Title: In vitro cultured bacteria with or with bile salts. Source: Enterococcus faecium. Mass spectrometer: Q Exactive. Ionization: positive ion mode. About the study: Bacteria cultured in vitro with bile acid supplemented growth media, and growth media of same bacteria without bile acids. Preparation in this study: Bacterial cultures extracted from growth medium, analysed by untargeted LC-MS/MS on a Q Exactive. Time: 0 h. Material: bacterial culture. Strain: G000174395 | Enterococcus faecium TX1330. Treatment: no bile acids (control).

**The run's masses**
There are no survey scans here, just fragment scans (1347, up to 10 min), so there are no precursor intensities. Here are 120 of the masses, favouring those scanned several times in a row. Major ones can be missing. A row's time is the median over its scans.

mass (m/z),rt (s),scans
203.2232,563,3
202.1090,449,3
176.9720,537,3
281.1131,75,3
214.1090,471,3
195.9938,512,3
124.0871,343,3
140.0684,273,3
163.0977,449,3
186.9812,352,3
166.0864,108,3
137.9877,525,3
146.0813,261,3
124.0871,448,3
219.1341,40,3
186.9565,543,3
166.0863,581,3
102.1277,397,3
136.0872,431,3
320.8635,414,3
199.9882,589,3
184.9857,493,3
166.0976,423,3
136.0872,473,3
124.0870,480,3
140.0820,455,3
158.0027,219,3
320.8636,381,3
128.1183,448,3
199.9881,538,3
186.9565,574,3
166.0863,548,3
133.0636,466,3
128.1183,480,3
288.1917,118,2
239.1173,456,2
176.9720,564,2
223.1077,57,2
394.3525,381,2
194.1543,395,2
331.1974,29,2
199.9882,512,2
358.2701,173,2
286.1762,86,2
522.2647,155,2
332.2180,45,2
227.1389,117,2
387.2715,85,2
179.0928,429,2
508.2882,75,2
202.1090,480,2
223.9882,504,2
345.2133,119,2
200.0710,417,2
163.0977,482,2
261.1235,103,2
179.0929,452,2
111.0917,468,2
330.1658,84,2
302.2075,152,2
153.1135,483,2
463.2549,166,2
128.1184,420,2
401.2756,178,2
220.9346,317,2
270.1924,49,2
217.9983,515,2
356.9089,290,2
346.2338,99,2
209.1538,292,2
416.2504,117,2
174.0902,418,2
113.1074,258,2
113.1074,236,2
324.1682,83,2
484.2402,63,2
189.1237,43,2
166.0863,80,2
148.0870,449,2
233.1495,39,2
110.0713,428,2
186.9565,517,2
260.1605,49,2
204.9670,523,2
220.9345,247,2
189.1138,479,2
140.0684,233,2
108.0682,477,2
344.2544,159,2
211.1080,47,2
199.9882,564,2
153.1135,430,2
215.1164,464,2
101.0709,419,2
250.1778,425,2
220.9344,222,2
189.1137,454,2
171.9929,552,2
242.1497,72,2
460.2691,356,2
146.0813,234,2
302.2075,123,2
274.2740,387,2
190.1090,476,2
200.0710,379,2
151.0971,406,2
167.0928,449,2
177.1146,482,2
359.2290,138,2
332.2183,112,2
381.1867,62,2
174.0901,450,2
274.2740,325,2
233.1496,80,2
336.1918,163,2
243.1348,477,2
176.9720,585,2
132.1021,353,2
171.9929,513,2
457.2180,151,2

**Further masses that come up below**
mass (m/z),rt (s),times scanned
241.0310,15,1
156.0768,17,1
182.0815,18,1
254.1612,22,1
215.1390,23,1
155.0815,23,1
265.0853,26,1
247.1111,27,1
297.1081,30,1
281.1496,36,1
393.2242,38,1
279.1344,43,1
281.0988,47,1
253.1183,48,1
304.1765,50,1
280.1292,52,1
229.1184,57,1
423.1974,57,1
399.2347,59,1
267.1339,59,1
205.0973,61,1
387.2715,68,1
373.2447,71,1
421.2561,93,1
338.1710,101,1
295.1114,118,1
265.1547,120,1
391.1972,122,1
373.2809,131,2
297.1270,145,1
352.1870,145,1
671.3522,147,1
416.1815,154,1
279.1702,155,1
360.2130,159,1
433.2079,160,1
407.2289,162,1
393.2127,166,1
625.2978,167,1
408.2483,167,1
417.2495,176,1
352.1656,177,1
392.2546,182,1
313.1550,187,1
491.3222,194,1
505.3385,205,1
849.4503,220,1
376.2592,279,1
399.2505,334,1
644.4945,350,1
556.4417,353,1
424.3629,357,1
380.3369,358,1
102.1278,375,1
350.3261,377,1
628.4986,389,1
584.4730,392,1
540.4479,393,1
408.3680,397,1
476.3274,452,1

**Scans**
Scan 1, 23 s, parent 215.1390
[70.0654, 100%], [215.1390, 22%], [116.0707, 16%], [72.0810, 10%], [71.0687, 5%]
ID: Putatively H-Pro-Val-OH (C10H18N2O3, [M+H]+): CC(C)C(NC(=O)C1CCCN1)C(=O)O.
Annotated peaks: 215.1390 C10H19N2O3+ (precursor); 116.0707 C5H10NO2+ (piece *NC(C(=O)O)C(C)C); 72.0810 C4H10N+ valine immonium; 70.0654 C4H8N+ pyrrolinium (proline/pyrrolidine immonium)

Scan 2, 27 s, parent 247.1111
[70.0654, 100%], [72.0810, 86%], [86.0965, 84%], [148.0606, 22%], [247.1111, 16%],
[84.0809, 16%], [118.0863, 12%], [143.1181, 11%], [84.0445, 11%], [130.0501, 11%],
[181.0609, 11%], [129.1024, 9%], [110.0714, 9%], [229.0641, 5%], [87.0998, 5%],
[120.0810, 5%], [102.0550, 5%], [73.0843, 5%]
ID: [M+H]+ of C10H18N2O3S; probably Prolyl-Methionine, CSCCC(NC(=O)C1CCCN1)C(=O)O or a near isomer. (p = 0.72). Likely class: Carboxylic acids and derivatives.
Annotated peaks: 247.1111 C10H19N2O3S+ (precursor); 143.1181 C7H15N2O+; 130.0501 C5H8NO3+; 120.0810 C8H10N+; 118.0863 C5H12NO2+; 102.0550 C4H8NO2+; 86.0965 C5H12N+; 84.0809 C5H10N+; 84.0445 C4H6NO+; 72.0810 C4H10N+; 70.0654 C4H8N+

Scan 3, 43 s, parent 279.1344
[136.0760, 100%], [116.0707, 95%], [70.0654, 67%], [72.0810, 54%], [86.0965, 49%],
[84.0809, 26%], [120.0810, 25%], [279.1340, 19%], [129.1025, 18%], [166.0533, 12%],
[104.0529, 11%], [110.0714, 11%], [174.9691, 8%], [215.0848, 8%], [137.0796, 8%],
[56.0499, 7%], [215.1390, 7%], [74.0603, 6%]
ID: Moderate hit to tyrosyl-proline, NC(Cc1ccc(O)cc1)C(=O)N1CCCC1C(=O)O; C14H18N2O4 as [M+H]+. The formula is firmer than the structure. Compound class: Carboxylic acids and derivatives.
Annotated peaks: 279.1340 C14H19N2O4+ (precursor); 136.0760 C8H10NO+; 120.0810 C8H10N+; 116.0707 C5H10NO2+; 86.0965 C5H12N+; 84.0809 C5H10N+; 72.0810 C4H10N+; 70.0654 C4H8N+

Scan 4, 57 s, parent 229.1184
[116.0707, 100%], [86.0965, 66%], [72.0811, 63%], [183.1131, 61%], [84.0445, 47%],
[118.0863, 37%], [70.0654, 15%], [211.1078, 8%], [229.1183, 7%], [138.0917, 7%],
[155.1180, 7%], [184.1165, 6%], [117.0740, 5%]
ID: Putatively Pyroglutamylvaline (C10H16N2O4, [M+H]+): C1(=O)CCC(C(=O)NC(C(=O)O)C(C)C)N1. Belongs to Organic acids and derivatives > Carboxylic acids and derivatives.
Annotated peaks: 229.1183 C10H17N2O4+ (precursor); 211.1078 C10H15N2O3+ (H2O lost); 183.1131 C9H15N2O2+ (CH2O2 lost); 155.1180 C8H15N2O+ (C2H2O3 lost); 138.0917 C8H12NO+ (C2H5NO3 lost); 118.0863 C5H12NO2+; 116.0707 C5H10NO2+; 86.0965 C5H12N+; 84.0445 C4H6NO+ (piece *C1CCC(=O)N1); 72.0811 C4H10N+ valine immonium; 70.0654 C4H8N+ pyrrolinium (proline/pyrrolidine immonium)

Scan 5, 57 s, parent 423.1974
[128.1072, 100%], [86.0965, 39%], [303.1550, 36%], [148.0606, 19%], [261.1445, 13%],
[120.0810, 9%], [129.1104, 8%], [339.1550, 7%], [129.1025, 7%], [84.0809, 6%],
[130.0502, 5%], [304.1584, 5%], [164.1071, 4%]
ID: [M+H]+ of C17H30N2O10; a weak lead is N-Fructosyl isoleucylglutamate, CCC(C)C(NCC1(O)OCC(O)C(O)C1O)C(=O)NC(CCC(=O)O)C(=O)O or something close to it. (p = 0.55).
Annotated peaks: 339.1550 C16H23N2O6+; 303.1550 C13H23N2O6+; 261.1445 C11H21N2O5+; 164.1071 C10H14NO+; 148.0606 C5H10NO4+; 130.0502 C5H8NO3+; 128.1072 C7H14NO+; 120.0810 C8H10N+; 86.0965 C5H12N+; 84.0809 C5H10N+
Candidates for C17H30N2O10 [M+H]+, with the chance of each: N-Fructosyl isoleucylglutamate, CCC(C)C(NCC1(O)OCC(O)C(O)C1O)C(=O)NC(CCC(=O)O)C(=O)O: 0.17; none of these: 0.83

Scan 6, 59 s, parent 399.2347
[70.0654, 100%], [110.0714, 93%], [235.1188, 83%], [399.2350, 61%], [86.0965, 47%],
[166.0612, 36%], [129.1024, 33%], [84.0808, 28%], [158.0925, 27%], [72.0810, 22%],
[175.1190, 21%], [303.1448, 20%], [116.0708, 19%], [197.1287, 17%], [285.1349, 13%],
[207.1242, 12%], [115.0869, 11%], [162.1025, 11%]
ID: [M+H]+ of C17H30N6O5; a weak lead is Pyroglutamylisoleucylarginine, CCC(C)C(NC(=O)C1CCC(=O)N1)C(=O)NC(CCCN=C(N)N)C(=O)O or something close to it. (p = 0.51).
Annotated peaks: 399.2350 C17H31N6O5+ (precursor); 303.1448 C15H19N4O3+; 285.1349 C15H17N4O2+; 235.1188 C11H15N4O2+; 207.1242 C10H15N4O+; 197.1287 C10H17N2O2+; 175.1190 C6H15N4O2+; 166.0612 C7H8N3O2+; 162.1025 C9H12N3+; 158.0925 C6H12N3O2+; 116.0708 C5H10NO2+; 115.0869 C5H11N2O+; 110.0714 C5H8N3+; 86.0965 C5H12N+; 84.0808 C5H10N+; 72.0810 C4H10N+; 70.0654 C4H8N+

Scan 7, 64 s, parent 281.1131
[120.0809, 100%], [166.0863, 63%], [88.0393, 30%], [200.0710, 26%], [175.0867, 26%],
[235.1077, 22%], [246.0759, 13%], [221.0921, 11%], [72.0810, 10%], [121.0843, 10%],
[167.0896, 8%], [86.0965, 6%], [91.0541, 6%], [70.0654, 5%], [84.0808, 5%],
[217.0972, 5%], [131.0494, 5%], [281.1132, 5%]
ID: C13H16N2O5, seen as [M+H]+. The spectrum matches Asp-Phe, NC(CC(=O)O)C(O)=NC(Cc1ccccc1)C(=O)O (MSI level 2).
Annotated peaks: 281.1132 C13H17N2O5+ (precursor); 246.0759 C13H12NO4+ (H2O + NH3 lost); 235.1077 C12H15N2O3+ (CH2O2 lost); 221.0921 C11H13N2O3+ (piece *C(N)C(O)=NC(Cc1ccccc1)C(=O)O); 217.0972 C12H13N2O2+ (CH2O2 + H2O lost); 200.0710 C12H10NO2+; 175.0867 C10H11N2O+; 166.0863 C9H12NO2+; 131.0494 C9H7O+; 120.0809 C8H10N+ phenylalanine immonium; 91.0541 C7H7+ benzyl/tropylium; 88.0393 C3H6NO2+

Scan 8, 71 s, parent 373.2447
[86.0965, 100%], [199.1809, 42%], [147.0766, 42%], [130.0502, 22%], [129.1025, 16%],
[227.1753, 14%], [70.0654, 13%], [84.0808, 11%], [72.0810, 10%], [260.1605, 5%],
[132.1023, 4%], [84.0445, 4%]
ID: [M+H]+ of C17H32N4O5; a weak lead is Ile-Ile-Gln, CCC(C)C(N)C(=O)NC(C(=O)NC(CCC(N)=O)C(=O)O)C(C)CC or something close to it. (p = 0.52). Likely class: Polypeptides.
Annotated peaks: 260.1605 C11H22N3O4+; 227.1753 C12H23N2O2+; 199.1809 C11H23N2O+; 147.0766 C5H11N2O3+; 132.1023 C6H14NO2+; 130.0502 C5H8NO3+; 86.0965 C5H12N+; 84.0808 C5H10N+; 84.0445 C4H6NO+; 72.0810 C4H10N+; 70.0654 C4H8N+
Candidates for C17H32N4O5 [M+H]+, with the chance of each: Ile-Ile-Gln, CCC(C)C(N)C(=O)NC(C(=O)NC(CCC(N)=O)C(=O)O)C(C)CC: 0.12; Ile-Leu-Gln, CCC(C)C(N)C(=O)NC(CC(C)C)C(=O)NC(CCC(N)=O)C(=O)O: 0.04; Leu-Leu-Gln, CC(C)CC(N)C(=O)NC(CC(C)C)C(=O)NC(CCC(N)=O)C(=O)O: 0.03; none of these: 0.81

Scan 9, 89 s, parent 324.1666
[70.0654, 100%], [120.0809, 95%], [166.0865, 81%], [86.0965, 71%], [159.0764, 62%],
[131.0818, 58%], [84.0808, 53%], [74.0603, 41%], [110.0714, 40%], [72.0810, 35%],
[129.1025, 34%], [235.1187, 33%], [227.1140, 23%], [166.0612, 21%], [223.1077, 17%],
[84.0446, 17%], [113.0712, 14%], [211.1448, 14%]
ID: [M+H]+ of C14H21N5O4; a weak lead is CC(NC(=O)C(Cc1cnc[nH]1)NC(=O)C1CCCN1)C(=O)O or something close to it. This scan alone may not settle the call. (p = 0.70).
Annotated peaks: 235.1187 C11H15N4O2+ (C3H7NO2 lost); 227.1140 C9H15N4O3+ (C5H7NO lost); 223.1077 C11H15N2O3+; 211.1448 C11H19N2O2+; 166.0865 C9H12NO2+; 166.0612 C7H8N3O2+; 159.0764 C6H11N2O3+; 131.0818 C5H11N2O2+; 120.0809 C8H10N+; 113.0712 C5H9N2O+; 110.0714 C5H8N3+; 86.0965 C5H12N+; 84.0808 C5H10N+; 84.0446 C4H6NO+; 74.0603 C3H8NO+; 72.0810 C4H10N+; 70.0654 C4H8N+

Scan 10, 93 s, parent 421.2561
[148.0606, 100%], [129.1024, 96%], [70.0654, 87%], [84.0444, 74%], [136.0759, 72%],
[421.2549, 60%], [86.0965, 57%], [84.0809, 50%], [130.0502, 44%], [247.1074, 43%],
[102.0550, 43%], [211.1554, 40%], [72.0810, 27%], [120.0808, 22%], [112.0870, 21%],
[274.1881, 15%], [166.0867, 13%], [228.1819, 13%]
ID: [M+H]+ of C20H32N6O4; a weak lead is Arg-Val-Phe, CC(C)C(NC(=O)C(N)CCCN=C(N)N)C(=O)NC(Cc1ccccc1)C(=O)O or something close to it. (p = 0.51).
Annotated peaks: 421.2549 C20H33N6O4+ (precursor); 274.1881 C11H24N5O3+; 247.1074 C13H15N2O3+; 228.1819 C10H22N5O+; 211.1554 C10H19N4O+; 166.0867 C9H12NO2+; 148.0606 C5H10NO4+; 136.0759 C8H10NO+; 130.0502 C5H8NO3+; 120.0808 C8H10N+; 112.0870 C5H10N3+; 102.0550 C4H8NO2+; 86.0965 C5H12N+; 84.0809 C5H10N+; 84.0444 C4H6NO+; 72.0810 C4H10N+; 70.0654 C4H8N+
Candidates for C20H32N6O4 [M+H]+, with the chance of each: Arg-Val-Phe, CC(C)C(NC(=O)C(N)CCCN=C(N)N)C(=O)NC(Cc1ccccc1)C(=O)O: 0.42; none of these: 0.58

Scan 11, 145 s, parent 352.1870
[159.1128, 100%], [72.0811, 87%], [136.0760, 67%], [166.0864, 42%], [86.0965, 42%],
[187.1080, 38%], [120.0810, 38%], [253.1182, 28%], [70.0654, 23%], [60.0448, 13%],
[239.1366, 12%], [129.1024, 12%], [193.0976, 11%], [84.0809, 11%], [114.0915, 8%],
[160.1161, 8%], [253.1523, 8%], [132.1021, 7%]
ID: [M+H]+ of C17H25N3O5; a weak lead is Val-Ser-Phe, CC(C)C(N)C(=O)NC(CO)C(=O)NC(Cc1ccccc1)C(=O)O or something close to it. (p = 0.70). Likely class: Polypeptides.
Annotated peaks: 253.1182 C12H17N2O4+ (C5H9NO lost); 193.0976 C10H13N2O2+; 187.1080 C8H15N2O3+; 166.0864 C9H12NO2+; 159.1128 C7H15N2O2+; 136.0760 C8H10NO+; 132.1021 C6H14NO2+; 120.0810 C8H10N+; 114.0915 C6H12NO+; 86.0965 C5H12N+; 84.0809 C5H10N+; 72.0811 C4H10N+; 70.0654 C4H8N+; 60.0448 C2H6NO+

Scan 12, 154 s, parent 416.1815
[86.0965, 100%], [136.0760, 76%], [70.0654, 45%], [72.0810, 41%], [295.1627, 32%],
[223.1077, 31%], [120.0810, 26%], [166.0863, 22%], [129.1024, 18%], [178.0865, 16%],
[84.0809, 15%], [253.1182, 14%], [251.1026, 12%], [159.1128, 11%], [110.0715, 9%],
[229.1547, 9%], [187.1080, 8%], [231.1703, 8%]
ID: [M+H]+ of C21H25N3O6; a weak lead is Tyr-Ser-Phe, NC(Cc1ccc(O)cc1)C(=O)NC(CO)C(=O)NC(Cc1ccccc1)C(=O)O or something close to it. (p = 0.52).
Annotated peaks: 253.1182 C12H17N2O4+; 251.1026 C12H15N2O4+; 229.1547 C11H21N2O3+; 223.1077 C11H15N2O3+; 187.1080 C8H15N2O3+; 178.0865 C10H12NO2+; 166.0863 C9H12NO2+; 159.1128 C7H15N2O2+; 136.0760 C8H10NO+; 120.0810 C8H10N+; 110.0715 C5H8N3+; 86.0965 C5H12N+; 84.0809 C5H10N+; 72.0810 C4H10N+; 70.0654 C4H8N+
Candidates for C21H25N3O6 [M+H]+, with the chance of each: Tyr-Ser-Phe, NC(Cc1ccc(O)cc1)C(=O)NC(CO)C(=O)NC(Cc1ccccc1)C(=O)O: 0.23; Ser-Tyr-Phe, NC(CO)C(=O)NC(Cc1ccc(O)cc1)C(=O)NC(Cc1ccccc1)C(=O)O: 0.05; none of these: 0.72

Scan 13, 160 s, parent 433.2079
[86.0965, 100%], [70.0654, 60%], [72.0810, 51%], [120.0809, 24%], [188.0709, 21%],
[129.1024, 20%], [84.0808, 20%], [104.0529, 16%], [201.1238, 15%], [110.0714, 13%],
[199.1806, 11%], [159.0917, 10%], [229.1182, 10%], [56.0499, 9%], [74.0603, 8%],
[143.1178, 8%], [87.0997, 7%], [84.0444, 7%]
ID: [M+H]+ of C21H28N4O6; a weak lead is CC(C)C(N)C(=O)NC(CCC(=O)O)C(=O)NC(Cc1c[nH]c2ccccc12)C(=O)O or something close to it. (p = 0.52). Likely class: Polypeptides.
Annotated peaks: 229.1182 C10H17N2O4+; 201.1238 C9H17N2O3+; 199.1806 C11H23N2O+; 188.0709 C11H10NO2+; 159.0917 C10H11N2+; 143.1178 C7H15N2O+; 120.0809 C8H10N+; 110.0714 C5H8N3+; 86.0965 C5H12N+; 84.0808 C5H10N+; 84.0444 C4H6NO+; 74.0603 C3H8NO+; 72.0810 C4H10N+; 70.0654 C4H8N+; 56.0499 C3H6N+
Candidates for C21H28N4O6 [M+H]+, with the chance of each: CC(C)C(N)C(=O)NC(CCC(=O)O)C(=O)NC(Cc1c[nH]c2ccccc12)C(=O)O: 0.34; CC(C)C(NC(=O)C(N)CCC(=O)O)C(=O)NC(Cc1c[nH]c2ccccc12)C(=O)O: 0.07; none of these: 0.59

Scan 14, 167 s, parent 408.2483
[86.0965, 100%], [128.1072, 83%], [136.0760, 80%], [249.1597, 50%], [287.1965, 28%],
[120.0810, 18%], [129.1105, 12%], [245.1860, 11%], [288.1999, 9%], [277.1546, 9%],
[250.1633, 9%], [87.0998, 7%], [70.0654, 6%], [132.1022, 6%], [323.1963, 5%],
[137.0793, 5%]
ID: [M+H]+ of C21H33N3O5; a weak lead is Tyr-Leu-Ile, CCC(C)C(NC(=O)C(CC(C)C)NC(=O)C(N)Cc1ccc(O)cc1)C(=O)O or something close to it. (p = 0.52).
Annotated peaks: 323.1963 C17H27N2O4+ (C4H7NO lost); 287.1965 C14H27N2O4+; 277.1546 C15H21N2O3+; 249.1597 C14H21N2O2+; 245.1860 C12H25N2O3+; 136.0760 C8H10NO+; 132.1022 C6H14NO2+; 128.1072 C7H14NO+; 120.0810 C8H10N+; 86.0965 C5H12N+; 70.0654 C4H8N+

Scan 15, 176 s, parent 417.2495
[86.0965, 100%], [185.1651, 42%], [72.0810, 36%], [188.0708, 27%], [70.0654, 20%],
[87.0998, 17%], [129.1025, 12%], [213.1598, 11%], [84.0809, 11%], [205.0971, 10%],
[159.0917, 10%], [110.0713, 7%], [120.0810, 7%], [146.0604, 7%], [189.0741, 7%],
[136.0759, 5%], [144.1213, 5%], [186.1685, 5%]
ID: [M+H]+ of C22H32N4O4; a weak lead is CCC(C)C(N)C(=O)NC(C(=O)NC(Cc1c[nH]c2ccccc12)C(=O)O)C(C)C or something close to it. (p = 0.53).
Annotated peaks: 213.1598 C11H21N2O2+; 205.0971 C11H13N2O2+; 188.0708 C11H10NO2+; 185.1651 C10H21N2O+; 159.0917 C10H11N2+; 146.0604 C9H8NO+; 136.0759 C8H10NO+; 120.0810 C8H10N+; 110.0713 C5H8N3+; 86.0965 C5H12N+; 84.0809 C5H10N+; 72.0810 C4H10N+; 70.0654 C4H8N+
Candidates for C22H32N4O4 [M+H]+, with the chance of each: CCC(C)C(N)C(=O)NC(C(=O)NC(Cc1c[nH]c2ccccc12)C(=O)O)C(C)C: 0.15; CCC(C)C(NC(=O)C(N)C(C)C)C(=O)NC(Cc1c[nH]c2ccccc12)C(=O)O: 0.08; CC(C)CC(N)C(=O)NC(C(=O)NC(Cc1c[nH]c2ccccc12)C(=O)O)C(C)C: 0.08; none of these: 0.69

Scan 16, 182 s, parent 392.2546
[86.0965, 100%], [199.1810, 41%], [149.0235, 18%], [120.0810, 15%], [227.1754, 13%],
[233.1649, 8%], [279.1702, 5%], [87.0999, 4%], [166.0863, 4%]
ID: [M+H]+ of C21H33N3O4; a weak lead is Leu-Leu-Phe, CC(C)CC(N)C(=O)NC(CC(C)C)C(=O)NC(Cc1ccccc1)C(=O)O or something close to it. (p = 0.52). Likely class: Polypeptides.
Annotated peaks: 279.1702 C15H23N2O3+; 233.1649 C14H21N2O+; 227.1754 C12H23N2O2+; 199.1810 C11H23N2O+; 166.0863 C9H12NO2+; 149.0235 C8H5O3+; 120.0810 C8H10N+; 86.0965 C5H12N+
Candidates for C21H33N3O4 [M+H]+, with the chance of each: Leu-Leu-Phe, CC(C)CC(N)C(=O)NC(CC(C)C)C(=O)NC(Cc1ccccc1)C(=O)O: 0.23; Leu-Ile-Phe, CCC(C)C(NC(=O)C(N)CC(C)C)C(=O)NC(Cc1ccccc1)C(=O)O: 0.10; Ile-Leu-Phe, CCC(C)C(N)C(=O)NC(CC(C)C)C(=O)NC(Cc1ccccc1)C(=O)O: 0.06; Ile-Ile-Phe, CCC(C)C(N)C(=O)NC(C(=O)NC(Cc1ccccc1)C(=O)O)C(C)CC: 0.06; none of these: 0.55

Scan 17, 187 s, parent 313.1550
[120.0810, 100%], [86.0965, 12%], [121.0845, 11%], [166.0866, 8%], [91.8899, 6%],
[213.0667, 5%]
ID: Phe-Phe, NC(Cc1ccccc1)C(=O)NC(Cc1ccccc1)C(=O)O or a close isomer (C18H20N2O3, [M+H]+). (p = 0.94). Likely class: Carboxylic acids and derivatives.
Annotated peaks: 213.0667 C12H9N2O2+; 166.0866 C9H12NO2+; 120.0810 C8H10N+; 86.0965 C5H12N+

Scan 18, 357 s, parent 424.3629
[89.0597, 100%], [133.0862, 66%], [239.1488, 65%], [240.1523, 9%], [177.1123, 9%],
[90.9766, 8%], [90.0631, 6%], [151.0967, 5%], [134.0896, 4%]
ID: [M+NH4]+ of C22H46O6; probably Laureth-5, CCCCCCCCCCCCOCCOCCOCCOCCOCCO or a near isomer. (p = 0.78). Likely class: Organooxygen compounds.
Annotated peaks: 239.1488 C10H23O6+; 151.0967 C6H15O4+
Candidates for C22H46O6 [M+NH4]+, with the chance of each: Laureth-5, CCCCCCCCCCCCOCCOCCOCCOCCOCCO: 0.49; CCCCCCCCCCC(C)OCCOCCOCCOCCOCCO: 0.17; CCCCCCCCCC(CC)OCCOCCOCCOCCOCCO: 0.09; CCCCCCCC(CCCC)OCCOCCOCCOCCOCCO: 0.04; none of these: 0.21

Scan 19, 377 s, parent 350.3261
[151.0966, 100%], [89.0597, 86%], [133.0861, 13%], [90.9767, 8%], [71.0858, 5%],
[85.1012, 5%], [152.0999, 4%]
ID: [M+NH4]+ of C19H40O4; a weak lead is 2-[2-(2-tridecoxyethoxy)ethoxy]ethanol, CCCCCCCCCCCCCOCCOCCOCCO or something close to it. (p = 0.50). Likely class: Organooxygen compounds.
Annotated peaks: 151.0966 C6H15O4+; 85.1012 C6H13+; 71.0858 C5H11+

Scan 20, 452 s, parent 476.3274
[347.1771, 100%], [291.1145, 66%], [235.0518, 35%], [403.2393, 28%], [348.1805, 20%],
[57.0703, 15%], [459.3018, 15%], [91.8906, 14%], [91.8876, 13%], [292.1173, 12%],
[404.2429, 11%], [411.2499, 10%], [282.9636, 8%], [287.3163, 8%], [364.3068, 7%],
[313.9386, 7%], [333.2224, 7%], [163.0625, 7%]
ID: Tentatively bis(2,4-ditert-butylphenyl) hydrogen phosphite, CC(C)(C)c1ccc(OP(O)Oc2ccc(C(C)(C)C)cc2C(C)(C)C)c(C(C)(C)C)c1 (C28H43O3P, [M+NH4]+). (p = 0.56).
Annotated peaks: 459.3018 C28H44O3P+ (NH3 lost); 403.2393 C24H36O3P+ (C4H11N lost); 347.1771 C20H28O3P+; 291.1145 C16H20O3P+; 235.0518 C12H12O3P+; 57.0703 C4H9+
Candidates for C28H43O3P [M+NH4]+, with the chance of each: bis(2,4-ditert-butylphenyl) hydrogen phosphite, CC(C)(C)c1ccc(OP(O)Oc2ccc(C(C)(C)C)cc2C(C)(C)C)c(C(C)(C)C)c1: 0.56; none of these: 0.44

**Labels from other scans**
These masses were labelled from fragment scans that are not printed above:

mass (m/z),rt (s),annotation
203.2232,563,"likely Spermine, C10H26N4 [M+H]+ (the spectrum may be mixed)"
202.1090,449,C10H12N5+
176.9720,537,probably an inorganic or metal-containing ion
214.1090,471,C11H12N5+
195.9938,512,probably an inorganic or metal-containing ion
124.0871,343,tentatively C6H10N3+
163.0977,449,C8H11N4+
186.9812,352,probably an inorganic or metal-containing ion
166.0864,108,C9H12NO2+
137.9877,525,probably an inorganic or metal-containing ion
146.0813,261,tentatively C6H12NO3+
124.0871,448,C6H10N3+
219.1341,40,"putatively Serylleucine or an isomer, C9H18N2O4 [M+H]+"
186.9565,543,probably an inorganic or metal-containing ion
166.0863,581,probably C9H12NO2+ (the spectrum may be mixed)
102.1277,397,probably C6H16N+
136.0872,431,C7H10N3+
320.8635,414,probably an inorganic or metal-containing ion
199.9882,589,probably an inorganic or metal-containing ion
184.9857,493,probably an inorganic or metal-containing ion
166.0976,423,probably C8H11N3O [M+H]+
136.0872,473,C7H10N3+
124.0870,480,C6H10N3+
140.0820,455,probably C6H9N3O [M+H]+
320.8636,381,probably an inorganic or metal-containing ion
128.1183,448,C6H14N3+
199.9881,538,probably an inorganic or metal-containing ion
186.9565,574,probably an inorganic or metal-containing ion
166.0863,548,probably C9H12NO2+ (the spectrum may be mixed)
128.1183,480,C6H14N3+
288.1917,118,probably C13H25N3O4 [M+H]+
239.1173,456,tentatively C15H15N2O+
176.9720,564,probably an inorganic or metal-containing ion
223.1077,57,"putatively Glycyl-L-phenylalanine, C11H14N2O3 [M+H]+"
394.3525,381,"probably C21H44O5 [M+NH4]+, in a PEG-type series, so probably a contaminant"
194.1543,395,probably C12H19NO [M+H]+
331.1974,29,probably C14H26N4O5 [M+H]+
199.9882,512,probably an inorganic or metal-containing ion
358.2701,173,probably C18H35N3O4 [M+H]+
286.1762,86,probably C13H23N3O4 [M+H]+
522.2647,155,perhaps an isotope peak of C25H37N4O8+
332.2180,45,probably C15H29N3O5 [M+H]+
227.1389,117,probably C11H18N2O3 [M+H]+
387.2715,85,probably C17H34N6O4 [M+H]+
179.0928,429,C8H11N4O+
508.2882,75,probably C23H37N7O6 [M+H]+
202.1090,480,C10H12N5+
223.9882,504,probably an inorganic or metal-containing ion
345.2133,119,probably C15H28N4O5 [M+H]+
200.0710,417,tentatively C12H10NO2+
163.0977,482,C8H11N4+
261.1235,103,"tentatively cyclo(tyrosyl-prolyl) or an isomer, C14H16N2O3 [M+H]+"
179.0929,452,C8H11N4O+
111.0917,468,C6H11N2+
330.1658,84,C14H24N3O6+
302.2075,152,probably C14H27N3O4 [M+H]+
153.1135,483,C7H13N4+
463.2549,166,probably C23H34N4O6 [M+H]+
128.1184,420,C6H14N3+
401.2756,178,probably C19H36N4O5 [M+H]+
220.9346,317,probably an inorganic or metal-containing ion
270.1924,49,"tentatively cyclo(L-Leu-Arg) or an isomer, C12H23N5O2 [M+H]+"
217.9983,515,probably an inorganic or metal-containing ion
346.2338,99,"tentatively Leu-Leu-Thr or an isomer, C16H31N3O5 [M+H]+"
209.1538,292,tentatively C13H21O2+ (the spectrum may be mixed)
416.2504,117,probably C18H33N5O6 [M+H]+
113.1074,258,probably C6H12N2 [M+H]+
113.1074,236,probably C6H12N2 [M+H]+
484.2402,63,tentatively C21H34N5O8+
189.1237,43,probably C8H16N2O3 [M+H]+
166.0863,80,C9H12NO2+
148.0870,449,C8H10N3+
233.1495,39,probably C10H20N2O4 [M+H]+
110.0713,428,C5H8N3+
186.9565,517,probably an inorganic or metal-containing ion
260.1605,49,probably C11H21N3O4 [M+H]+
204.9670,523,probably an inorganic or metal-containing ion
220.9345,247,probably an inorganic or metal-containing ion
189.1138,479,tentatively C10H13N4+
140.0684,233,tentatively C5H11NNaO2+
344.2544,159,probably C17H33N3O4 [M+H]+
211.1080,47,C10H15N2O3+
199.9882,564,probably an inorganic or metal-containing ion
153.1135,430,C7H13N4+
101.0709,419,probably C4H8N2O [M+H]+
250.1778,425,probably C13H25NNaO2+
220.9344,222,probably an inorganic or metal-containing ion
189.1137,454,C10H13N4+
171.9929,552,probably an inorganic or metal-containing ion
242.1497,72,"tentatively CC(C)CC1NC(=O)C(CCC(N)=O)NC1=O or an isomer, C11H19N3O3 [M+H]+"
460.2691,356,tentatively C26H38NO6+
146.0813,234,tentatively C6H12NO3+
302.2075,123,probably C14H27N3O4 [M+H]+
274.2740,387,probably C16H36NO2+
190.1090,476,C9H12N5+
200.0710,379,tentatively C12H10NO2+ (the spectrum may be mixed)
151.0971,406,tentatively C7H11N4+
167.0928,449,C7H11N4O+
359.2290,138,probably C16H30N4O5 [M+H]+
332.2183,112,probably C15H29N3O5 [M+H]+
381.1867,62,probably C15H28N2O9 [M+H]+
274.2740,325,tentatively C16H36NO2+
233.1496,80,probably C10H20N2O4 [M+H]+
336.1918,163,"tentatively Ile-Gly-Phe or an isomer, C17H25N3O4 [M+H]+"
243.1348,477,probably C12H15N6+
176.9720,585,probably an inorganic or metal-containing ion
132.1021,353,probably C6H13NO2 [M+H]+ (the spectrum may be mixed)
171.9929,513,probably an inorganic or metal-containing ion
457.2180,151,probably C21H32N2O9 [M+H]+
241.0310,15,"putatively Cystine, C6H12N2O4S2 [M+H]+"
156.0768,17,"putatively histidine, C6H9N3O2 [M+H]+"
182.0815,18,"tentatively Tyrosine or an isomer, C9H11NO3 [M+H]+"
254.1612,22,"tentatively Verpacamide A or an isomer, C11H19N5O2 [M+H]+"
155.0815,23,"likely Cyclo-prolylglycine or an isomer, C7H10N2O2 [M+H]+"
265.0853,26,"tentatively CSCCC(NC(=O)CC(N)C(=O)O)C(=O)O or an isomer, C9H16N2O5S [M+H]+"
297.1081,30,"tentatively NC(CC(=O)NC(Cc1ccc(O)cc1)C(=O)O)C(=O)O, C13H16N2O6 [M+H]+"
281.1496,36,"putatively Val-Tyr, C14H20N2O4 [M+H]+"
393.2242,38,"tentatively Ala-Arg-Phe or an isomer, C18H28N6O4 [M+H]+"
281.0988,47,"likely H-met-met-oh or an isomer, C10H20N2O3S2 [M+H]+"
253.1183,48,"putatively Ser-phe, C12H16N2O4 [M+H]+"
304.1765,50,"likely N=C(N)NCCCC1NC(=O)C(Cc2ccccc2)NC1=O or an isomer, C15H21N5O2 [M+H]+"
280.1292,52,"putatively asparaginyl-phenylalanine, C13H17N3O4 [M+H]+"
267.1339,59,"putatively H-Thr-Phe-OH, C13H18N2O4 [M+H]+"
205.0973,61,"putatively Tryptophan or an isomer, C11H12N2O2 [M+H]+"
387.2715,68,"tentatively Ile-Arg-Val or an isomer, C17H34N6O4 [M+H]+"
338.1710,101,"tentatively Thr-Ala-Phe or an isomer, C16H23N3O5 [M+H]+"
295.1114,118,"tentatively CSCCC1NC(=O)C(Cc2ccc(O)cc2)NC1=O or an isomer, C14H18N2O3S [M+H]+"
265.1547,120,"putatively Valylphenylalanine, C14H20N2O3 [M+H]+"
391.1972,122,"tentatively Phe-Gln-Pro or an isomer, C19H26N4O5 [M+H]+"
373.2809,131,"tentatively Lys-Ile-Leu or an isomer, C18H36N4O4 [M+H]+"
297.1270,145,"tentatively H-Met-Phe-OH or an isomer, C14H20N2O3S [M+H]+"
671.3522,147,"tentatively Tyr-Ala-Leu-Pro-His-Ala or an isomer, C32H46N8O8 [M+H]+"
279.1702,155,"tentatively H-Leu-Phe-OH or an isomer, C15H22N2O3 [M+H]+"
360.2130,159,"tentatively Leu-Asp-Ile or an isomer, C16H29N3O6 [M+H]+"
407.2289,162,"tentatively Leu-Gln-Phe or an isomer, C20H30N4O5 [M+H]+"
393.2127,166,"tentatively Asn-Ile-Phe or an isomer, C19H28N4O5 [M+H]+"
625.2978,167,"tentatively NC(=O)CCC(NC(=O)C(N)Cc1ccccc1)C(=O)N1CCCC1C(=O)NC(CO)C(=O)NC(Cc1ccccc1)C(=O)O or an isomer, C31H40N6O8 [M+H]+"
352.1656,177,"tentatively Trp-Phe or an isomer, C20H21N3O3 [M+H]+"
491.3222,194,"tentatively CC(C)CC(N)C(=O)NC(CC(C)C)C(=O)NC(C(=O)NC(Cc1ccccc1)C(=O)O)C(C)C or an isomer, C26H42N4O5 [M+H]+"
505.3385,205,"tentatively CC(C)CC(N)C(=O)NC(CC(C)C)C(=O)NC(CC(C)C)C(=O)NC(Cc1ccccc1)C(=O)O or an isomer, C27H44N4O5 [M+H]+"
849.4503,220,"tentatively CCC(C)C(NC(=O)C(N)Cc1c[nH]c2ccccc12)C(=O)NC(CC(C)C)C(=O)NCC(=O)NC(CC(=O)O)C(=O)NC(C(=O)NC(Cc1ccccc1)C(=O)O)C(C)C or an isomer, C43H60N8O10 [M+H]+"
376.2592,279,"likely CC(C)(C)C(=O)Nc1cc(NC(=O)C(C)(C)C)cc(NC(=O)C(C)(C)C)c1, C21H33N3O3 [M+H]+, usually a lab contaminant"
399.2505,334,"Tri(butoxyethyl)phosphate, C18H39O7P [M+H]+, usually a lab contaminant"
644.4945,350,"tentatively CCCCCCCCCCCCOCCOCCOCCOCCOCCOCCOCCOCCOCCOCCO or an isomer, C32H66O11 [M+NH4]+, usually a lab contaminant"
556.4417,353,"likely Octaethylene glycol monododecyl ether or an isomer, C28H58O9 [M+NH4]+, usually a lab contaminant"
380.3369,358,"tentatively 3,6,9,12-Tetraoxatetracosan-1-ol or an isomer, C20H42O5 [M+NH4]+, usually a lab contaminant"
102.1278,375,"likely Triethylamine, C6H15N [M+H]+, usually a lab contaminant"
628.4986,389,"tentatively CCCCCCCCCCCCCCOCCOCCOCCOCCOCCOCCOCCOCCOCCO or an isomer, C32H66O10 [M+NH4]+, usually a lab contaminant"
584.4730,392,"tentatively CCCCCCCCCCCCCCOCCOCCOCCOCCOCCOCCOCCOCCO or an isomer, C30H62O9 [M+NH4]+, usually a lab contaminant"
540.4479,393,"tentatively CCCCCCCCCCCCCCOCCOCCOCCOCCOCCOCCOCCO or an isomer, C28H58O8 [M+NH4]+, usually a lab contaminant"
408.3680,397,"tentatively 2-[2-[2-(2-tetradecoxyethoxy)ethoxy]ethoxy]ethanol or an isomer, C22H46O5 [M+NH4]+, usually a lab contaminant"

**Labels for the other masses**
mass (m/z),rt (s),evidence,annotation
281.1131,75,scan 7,"putatively Asp-Phe, C13H16N2O5 [M+H]+"
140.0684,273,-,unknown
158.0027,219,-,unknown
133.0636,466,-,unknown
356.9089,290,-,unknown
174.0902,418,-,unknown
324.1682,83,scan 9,"tentatively CC(NC(=O)C(Cc1cnc[nH]1)NC(=O)C1CCCN1)C(=O)O or an isomer, C14H21N5O4 [M+H]+"
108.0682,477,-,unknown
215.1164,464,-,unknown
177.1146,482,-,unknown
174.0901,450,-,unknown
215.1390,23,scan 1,"putatively H-Pro-Val-OH, C10H18N2O3 [M+H]+"
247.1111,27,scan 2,"likely Prolyl-Methionine or an isomer, C10H18N2O3S [M+H]+"
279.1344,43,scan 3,"tentatively tyrosyl-proline or an isomer, C14H18N2O4 [M+H]+"
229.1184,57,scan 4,"putatively Pyroglutamylvaline, C10H16N2O4 [M+H]+"
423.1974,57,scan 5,"tentatively N-Fructosyl isoleucylglutamate or an isomer, C17H30N2O10 [M+H]+"
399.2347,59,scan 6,"tentatively Pyroglutamylisoleucylarginine or an isomer, C17H30N6O5 [M+H]+"
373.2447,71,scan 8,"tentatively Ile-Ile-Gln or an isomer, C17H32N4O5 [M+H]+"
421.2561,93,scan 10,"tentatively Arg-Val-Phe or an isomer, C20H32N6O4 [M+H]+"
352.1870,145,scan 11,"tentatively Val-Ser-Phe or an isomer, C17H25N3O5 [M+H]+"
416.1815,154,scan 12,"tentatively Tyr-Ser-Phe or an isomer, C21H25N3O6 [M+H]+"
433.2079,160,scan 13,"tentatively CC(C)C(N)C(=O)NC(CCC(=O)O)C(=O)NC(Cc1c[nH]c2ccccc12)C(=O)O or an isomer, C21H28N4O6 [M+H]+"
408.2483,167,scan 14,"tentatively Tyr-Leu-Ile or an isomer, C21H33N3O5 [M+H]+"
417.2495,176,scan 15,"tentatively CCC(C)C(N)C(=O)NC(C(=O)NC(Cc1c[nH]c2ccccc12)C(=O)O)C(C)C or an isomer, C22H32N4O4 [M+H]+"
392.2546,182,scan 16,"tentatively Leu-Leu-Phe or an isomer, C21H33N3O4 [M+H]+"
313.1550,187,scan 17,"Phe-Phe or an isomer, C18H20N2O3 [M+H]+"
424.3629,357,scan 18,"likely Laureth-5 or an isomer, C22H46O6 [M+NH4]+, usually a lab contaminant"
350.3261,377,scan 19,"tentatively 2-[2-(2-tridecoxyethoxy)ethoxy]ethanol or an isomer, C19H40O4 [M+NH4]+, usually a lab contaminant"
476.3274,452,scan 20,"tentatively bis(2,4-ditert-butylphenyl) hydrogen phosphite, C28H43O3P [M+NH4]+, usually a lab contaminant"

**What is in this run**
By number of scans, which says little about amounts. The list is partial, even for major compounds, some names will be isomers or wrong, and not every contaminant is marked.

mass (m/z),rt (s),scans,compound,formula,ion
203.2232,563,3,likely Spermine (the spectrum may be mixed),C10H26N4,[M+H]+
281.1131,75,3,putatively Asp-Phe,C13H16N2O5,[M+H]+
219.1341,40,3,putatively Serylleucine or an isomer,C9H18N2O4,[M+H]+
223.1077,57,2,putatively Glycyl-L-phenylalanine,C11H14N2O3,[M+H]+
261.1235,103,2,tentatively cyclo(tyrosyl-prolyl) or an isomer,C14H16N2O3,[M+H]+
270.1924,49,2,tentatively cyclo(L-Leu-Arg) or an isomer,C12H23N5O2,[M+H]+
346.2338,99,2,tentatively Leu-Leu-Thr or an isomer,C16H31N3O5,[M+H]+
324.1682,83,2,tentatively CC(NC(=O)C(Cc1cnc[nH]1)NC(=O)C1CCCN1)C(=O)O or an isomer,C14H21N5O4,[M+H]+
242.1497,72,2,tentatively CC(C)CC1NC(=O)C(CCC(N)=O)NC1=O or an isomer,C11H19N3O3,[M+H]+
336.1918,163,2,tentatively Ile-Gly-Phe or an isomer,C17H25N3O4,[M+H]+
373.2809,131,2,tentatively Lys-Ile-Leu or an isomer,C18H36N4O4,[M+H]+
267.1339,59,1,putatively H-Thr-Phe-OH,C13H18N2O4,[M+H]+
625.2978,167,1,tentatively NC(=O)CCC(NC(=O)C(N)Cc1ccccc1)C(=O)N1CCCC1C(=O)NC(CO)C(=O)NC(Cc1ccccc1)C(=O)O or an isomer,C31H40N6O8,[M+H]+
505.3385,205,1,tentatively CC(C)CC(N)C(=O)NC(CC(C)C)C(=O)NC(CC(C)C)C(=O)NC(Cc1ccccc1)C(=O)O or an isomer,C27H44N4O5,[M+H]+
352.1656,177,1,tentatively Trp-Phe or an isomer,C20H21N3O3,[M+H]+
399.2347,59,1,tentatively Pyroglutamylisoleucylarginine or an isomer,C17H30N6O5,[M+H]+
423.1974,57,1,tentatively N-Fructosyl isoleucylglutamate or an isomer,C17H30N2O10,[M+H]+
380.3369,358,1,"tentatively 3,6,9,12-Tetraoxatetracosan-1-ol or an isomer, usually a lab contaminant",C20H42O5,[M+NH4]+
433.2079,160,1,tentatively CC(C)C(N)C(=O)NC(CCC(=O)O)C(=O)NC(Cc1c[nH]c2ccccc12)C(=O)O or an isomer,C21H28N4O6,[M+H]+
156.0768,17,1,putatively histidine,C6H9N3O2,[M+H]+
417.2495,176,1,tentatively CCC(C)C(N)C(=O)NC(C(=O)NC(Cc1c[nH]c2ccccc12)C(=O)O)C(C)C or an isomer,C22H32N4O4,[M+H]+
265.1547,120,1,putatively Valylphenylalanine,C14H20N2O3,[M+H]+
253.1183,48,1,putatively Ser-phe,C12H16N2O4,[M+H]+
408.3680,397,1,"tentatively 2-[2-[2-(2-tetradecoxyethoxy)ethoxy]ethoxy]ethanol or an isomer, usually a lab contaminant",C22H46O5,[M+NH4]+
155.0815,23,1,likely Cyclo-prolylglycine or an isomer,C7H10N2O2,[M+H]+
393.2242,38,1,tentatively Ala-Arg-Phe or an isomer,C18H28N6O4,[M+H]+
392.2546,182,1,tentatively Leu-Leu-Phe or an isomer,C21H33N3O4,[M+H]+
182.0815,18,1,tentatively Tyrosine or an isomer,C9H11NO3,[M+H]+
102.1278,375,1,"likely Triethylamine, usually a lab contaminant",C6H15N,[M+H]+
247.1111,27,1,likely Prolyl-Methionine or an isomer,C10H18N2O3S,[M+H]+
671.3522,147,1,tentatively Tyr-Ala-Leu-Pro-His-Ala or an isomer,C32H46N8O8,[M+H]+
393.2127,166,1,tentatively Asn-Ile-Phe or an isomer,C19H28N4O5,[M+H]+
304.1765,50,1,likely N=C(N)NCCCC1NC(=O)C(Cc2ccccc2)NC1=O or an isomer,C15H21N5O2,[M+H]+
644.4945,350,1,"tentatively CCCCCCCCCCCCOCCOCCOCCOCCOCCOCCOCCOCCOCCOCCO or an isomer, usually a lab contaminant",C32H66O11,[M+NH4]+
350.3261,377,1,"tentatively 2-[2-(2-tridecoxyethoxy)ethoxy]ethanol or an isomer, usually a lab contaminant",C19H40O4,[M+NH4]+
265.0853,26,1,tentatively CSCCC(NC(=O)CC(N)C(=O)O)C(=O)O or an isomer,C9H16N2O5S,[M+H]+
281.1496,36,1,putatively Val-Tyr,C14H20N2O4,[M+H]+
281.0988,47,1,likely H-met-met-oh or an isomer,C10H20N2O3S2,[M+H]+
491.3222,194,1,tentatively CC(C)CC(N)C(=O)NC(CC(C)C)C(=O)NC(C(=O)NC(Cc1ccccc1)C(=O)O)C(C)C or an isomer,C26H42N4O5,[M+H]+
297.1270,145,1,tentatively H-Met-Phe-OH or an isomer,C14H20N2O3S,[M+H]+
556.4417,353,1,"likely Octaethylene glycol monododecyl ether or an isomer, usually a lab contaminant",C28H58O9,[M+NH4]+
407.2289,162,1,tentatively Leu-Gln-Phe or an isomer,C20H30N4O5,[M+H]+
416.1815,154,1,tentatively Tyr-Ser-Phe or an isomer,C21H25N3O6,[M+H]+
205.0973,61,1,putatively Tryptophan or an isomer,C11H12N2O2,[M+H]+
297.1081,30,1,tentatively NC(CC(=O)NC(Cc1ccc(O)cc1)C(=O)O)C(=O)O,C13H16N2O6,[M+H]+
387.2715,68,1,tentatively Ile-Arg-Val or an isomer,C17H34N6O4,[M+H]+
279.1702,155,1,tentatively H-Leu-Phe-OH or an isomer,C15H22N2O3,[M+H]+
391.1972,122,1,tentatively Phe-Gln-Pro or an isomer,C19H26N4O5,[M+H]+
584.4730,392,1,"tentatively CCCCCCCCCCCCCCOCCOCCOCCOCCOCCOCCOCCOCCO or an isomer, usually a lab contaminant",C30H62O9,[M+NH4]+
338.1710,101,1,tentatively Thr-Ala-Phe or an isomer,C16H23N3O5,[M+H]+
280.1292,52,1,putatively asparaginyl-phenylalanine,C13H17N3O4,[M+H]+
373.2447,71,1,tentatively Ile-Ile-Gln or an isomer,C17H32N4O5,[M+H]+
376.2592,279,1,"likely CC(C)(C)C(=O)Nc1cc(NC(=O)C(C)(C)C)cc(NC(=O)C(C)(C)C)c1, usually a lab contaminant",C21H33N3O3,[M+H]+
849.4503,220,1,tentatively CCC(C)C(NC(=O)C(N)Cc1c[nH]c2ccccc12)C(=O)NC(CC(C)C)C(=O)NCC(=O)NC(CC(=O)O)C(=O)NC(C(=O)NC(Cc1ccccc1)C(=O)O)C(C)C or an isomer,C43H60N8O10,[M+H]+
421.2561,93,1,tentatively Arg-Val-Phe or an isomer,C20H32N6O4,[M+H]+
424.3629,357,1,"likely Laureth-5 or an isomer, usually a lab contaminant",C22H46O6,[M+NH4]+
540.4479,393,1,"tentatively CCCCCCCCCCCCCCOCCOCCOCCOCCOCCOCCOCCO or an isomer, usually a lab contaminant",C28H58O8,[M+NH4]+
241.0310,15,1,putatively Cystine,C6H12N2O4S2,[M+H]+
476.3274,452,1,"tentatively bis(2,4-ditert-butylphenyl) hydrogen phosphite, usually a lab contaminant",C28H43O3P,[M+NH4]+
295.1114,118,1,tentatively CSCCC1NC(=O)C(Cc2ccc(O)cc2)NC1=O or an isomer,C14H18N2O3S,[M+H]+
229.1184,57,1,putatively Pyroglutamylvaline,C10H16N2O4,[M+H]+
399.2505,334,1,"Tri(butoxyethyl)phosphate, usually a lab contaminant",C18H39O7P,[M+H]+
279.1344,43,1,tentatively tyrosyl-proline or an isomer,C14H18N2O4,[M+H]+
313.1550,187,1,Phe-Phe or an isomer,C18H20N2O3,[M+H]+
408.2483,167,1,tentatively Tyr-Leu-Ile or an isomer,C21H33N3O5,[M+H]+
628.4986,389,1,"tentatively CCCCCCCCCCCCCCOCCOCCOCCOCCOCCOCCOCCOCCOCCO or an isomer, usually a lab contaminant",C32H66O10,[M+NH4]+
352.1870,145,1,tentatively Val-Ser-Phe or an isomer,C17H25N3O5,[M+H]+
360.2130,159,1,tentatively Leu-Asp-Ile or an isomer,C16H29N3O6,[M+H]+
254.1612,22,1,tentatively Verpacamide A or an isomer,C11H19N5O2,[M+H]+
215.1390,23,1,putatively H-Pro-Val-OH,C10H18N2O3,[M+H]+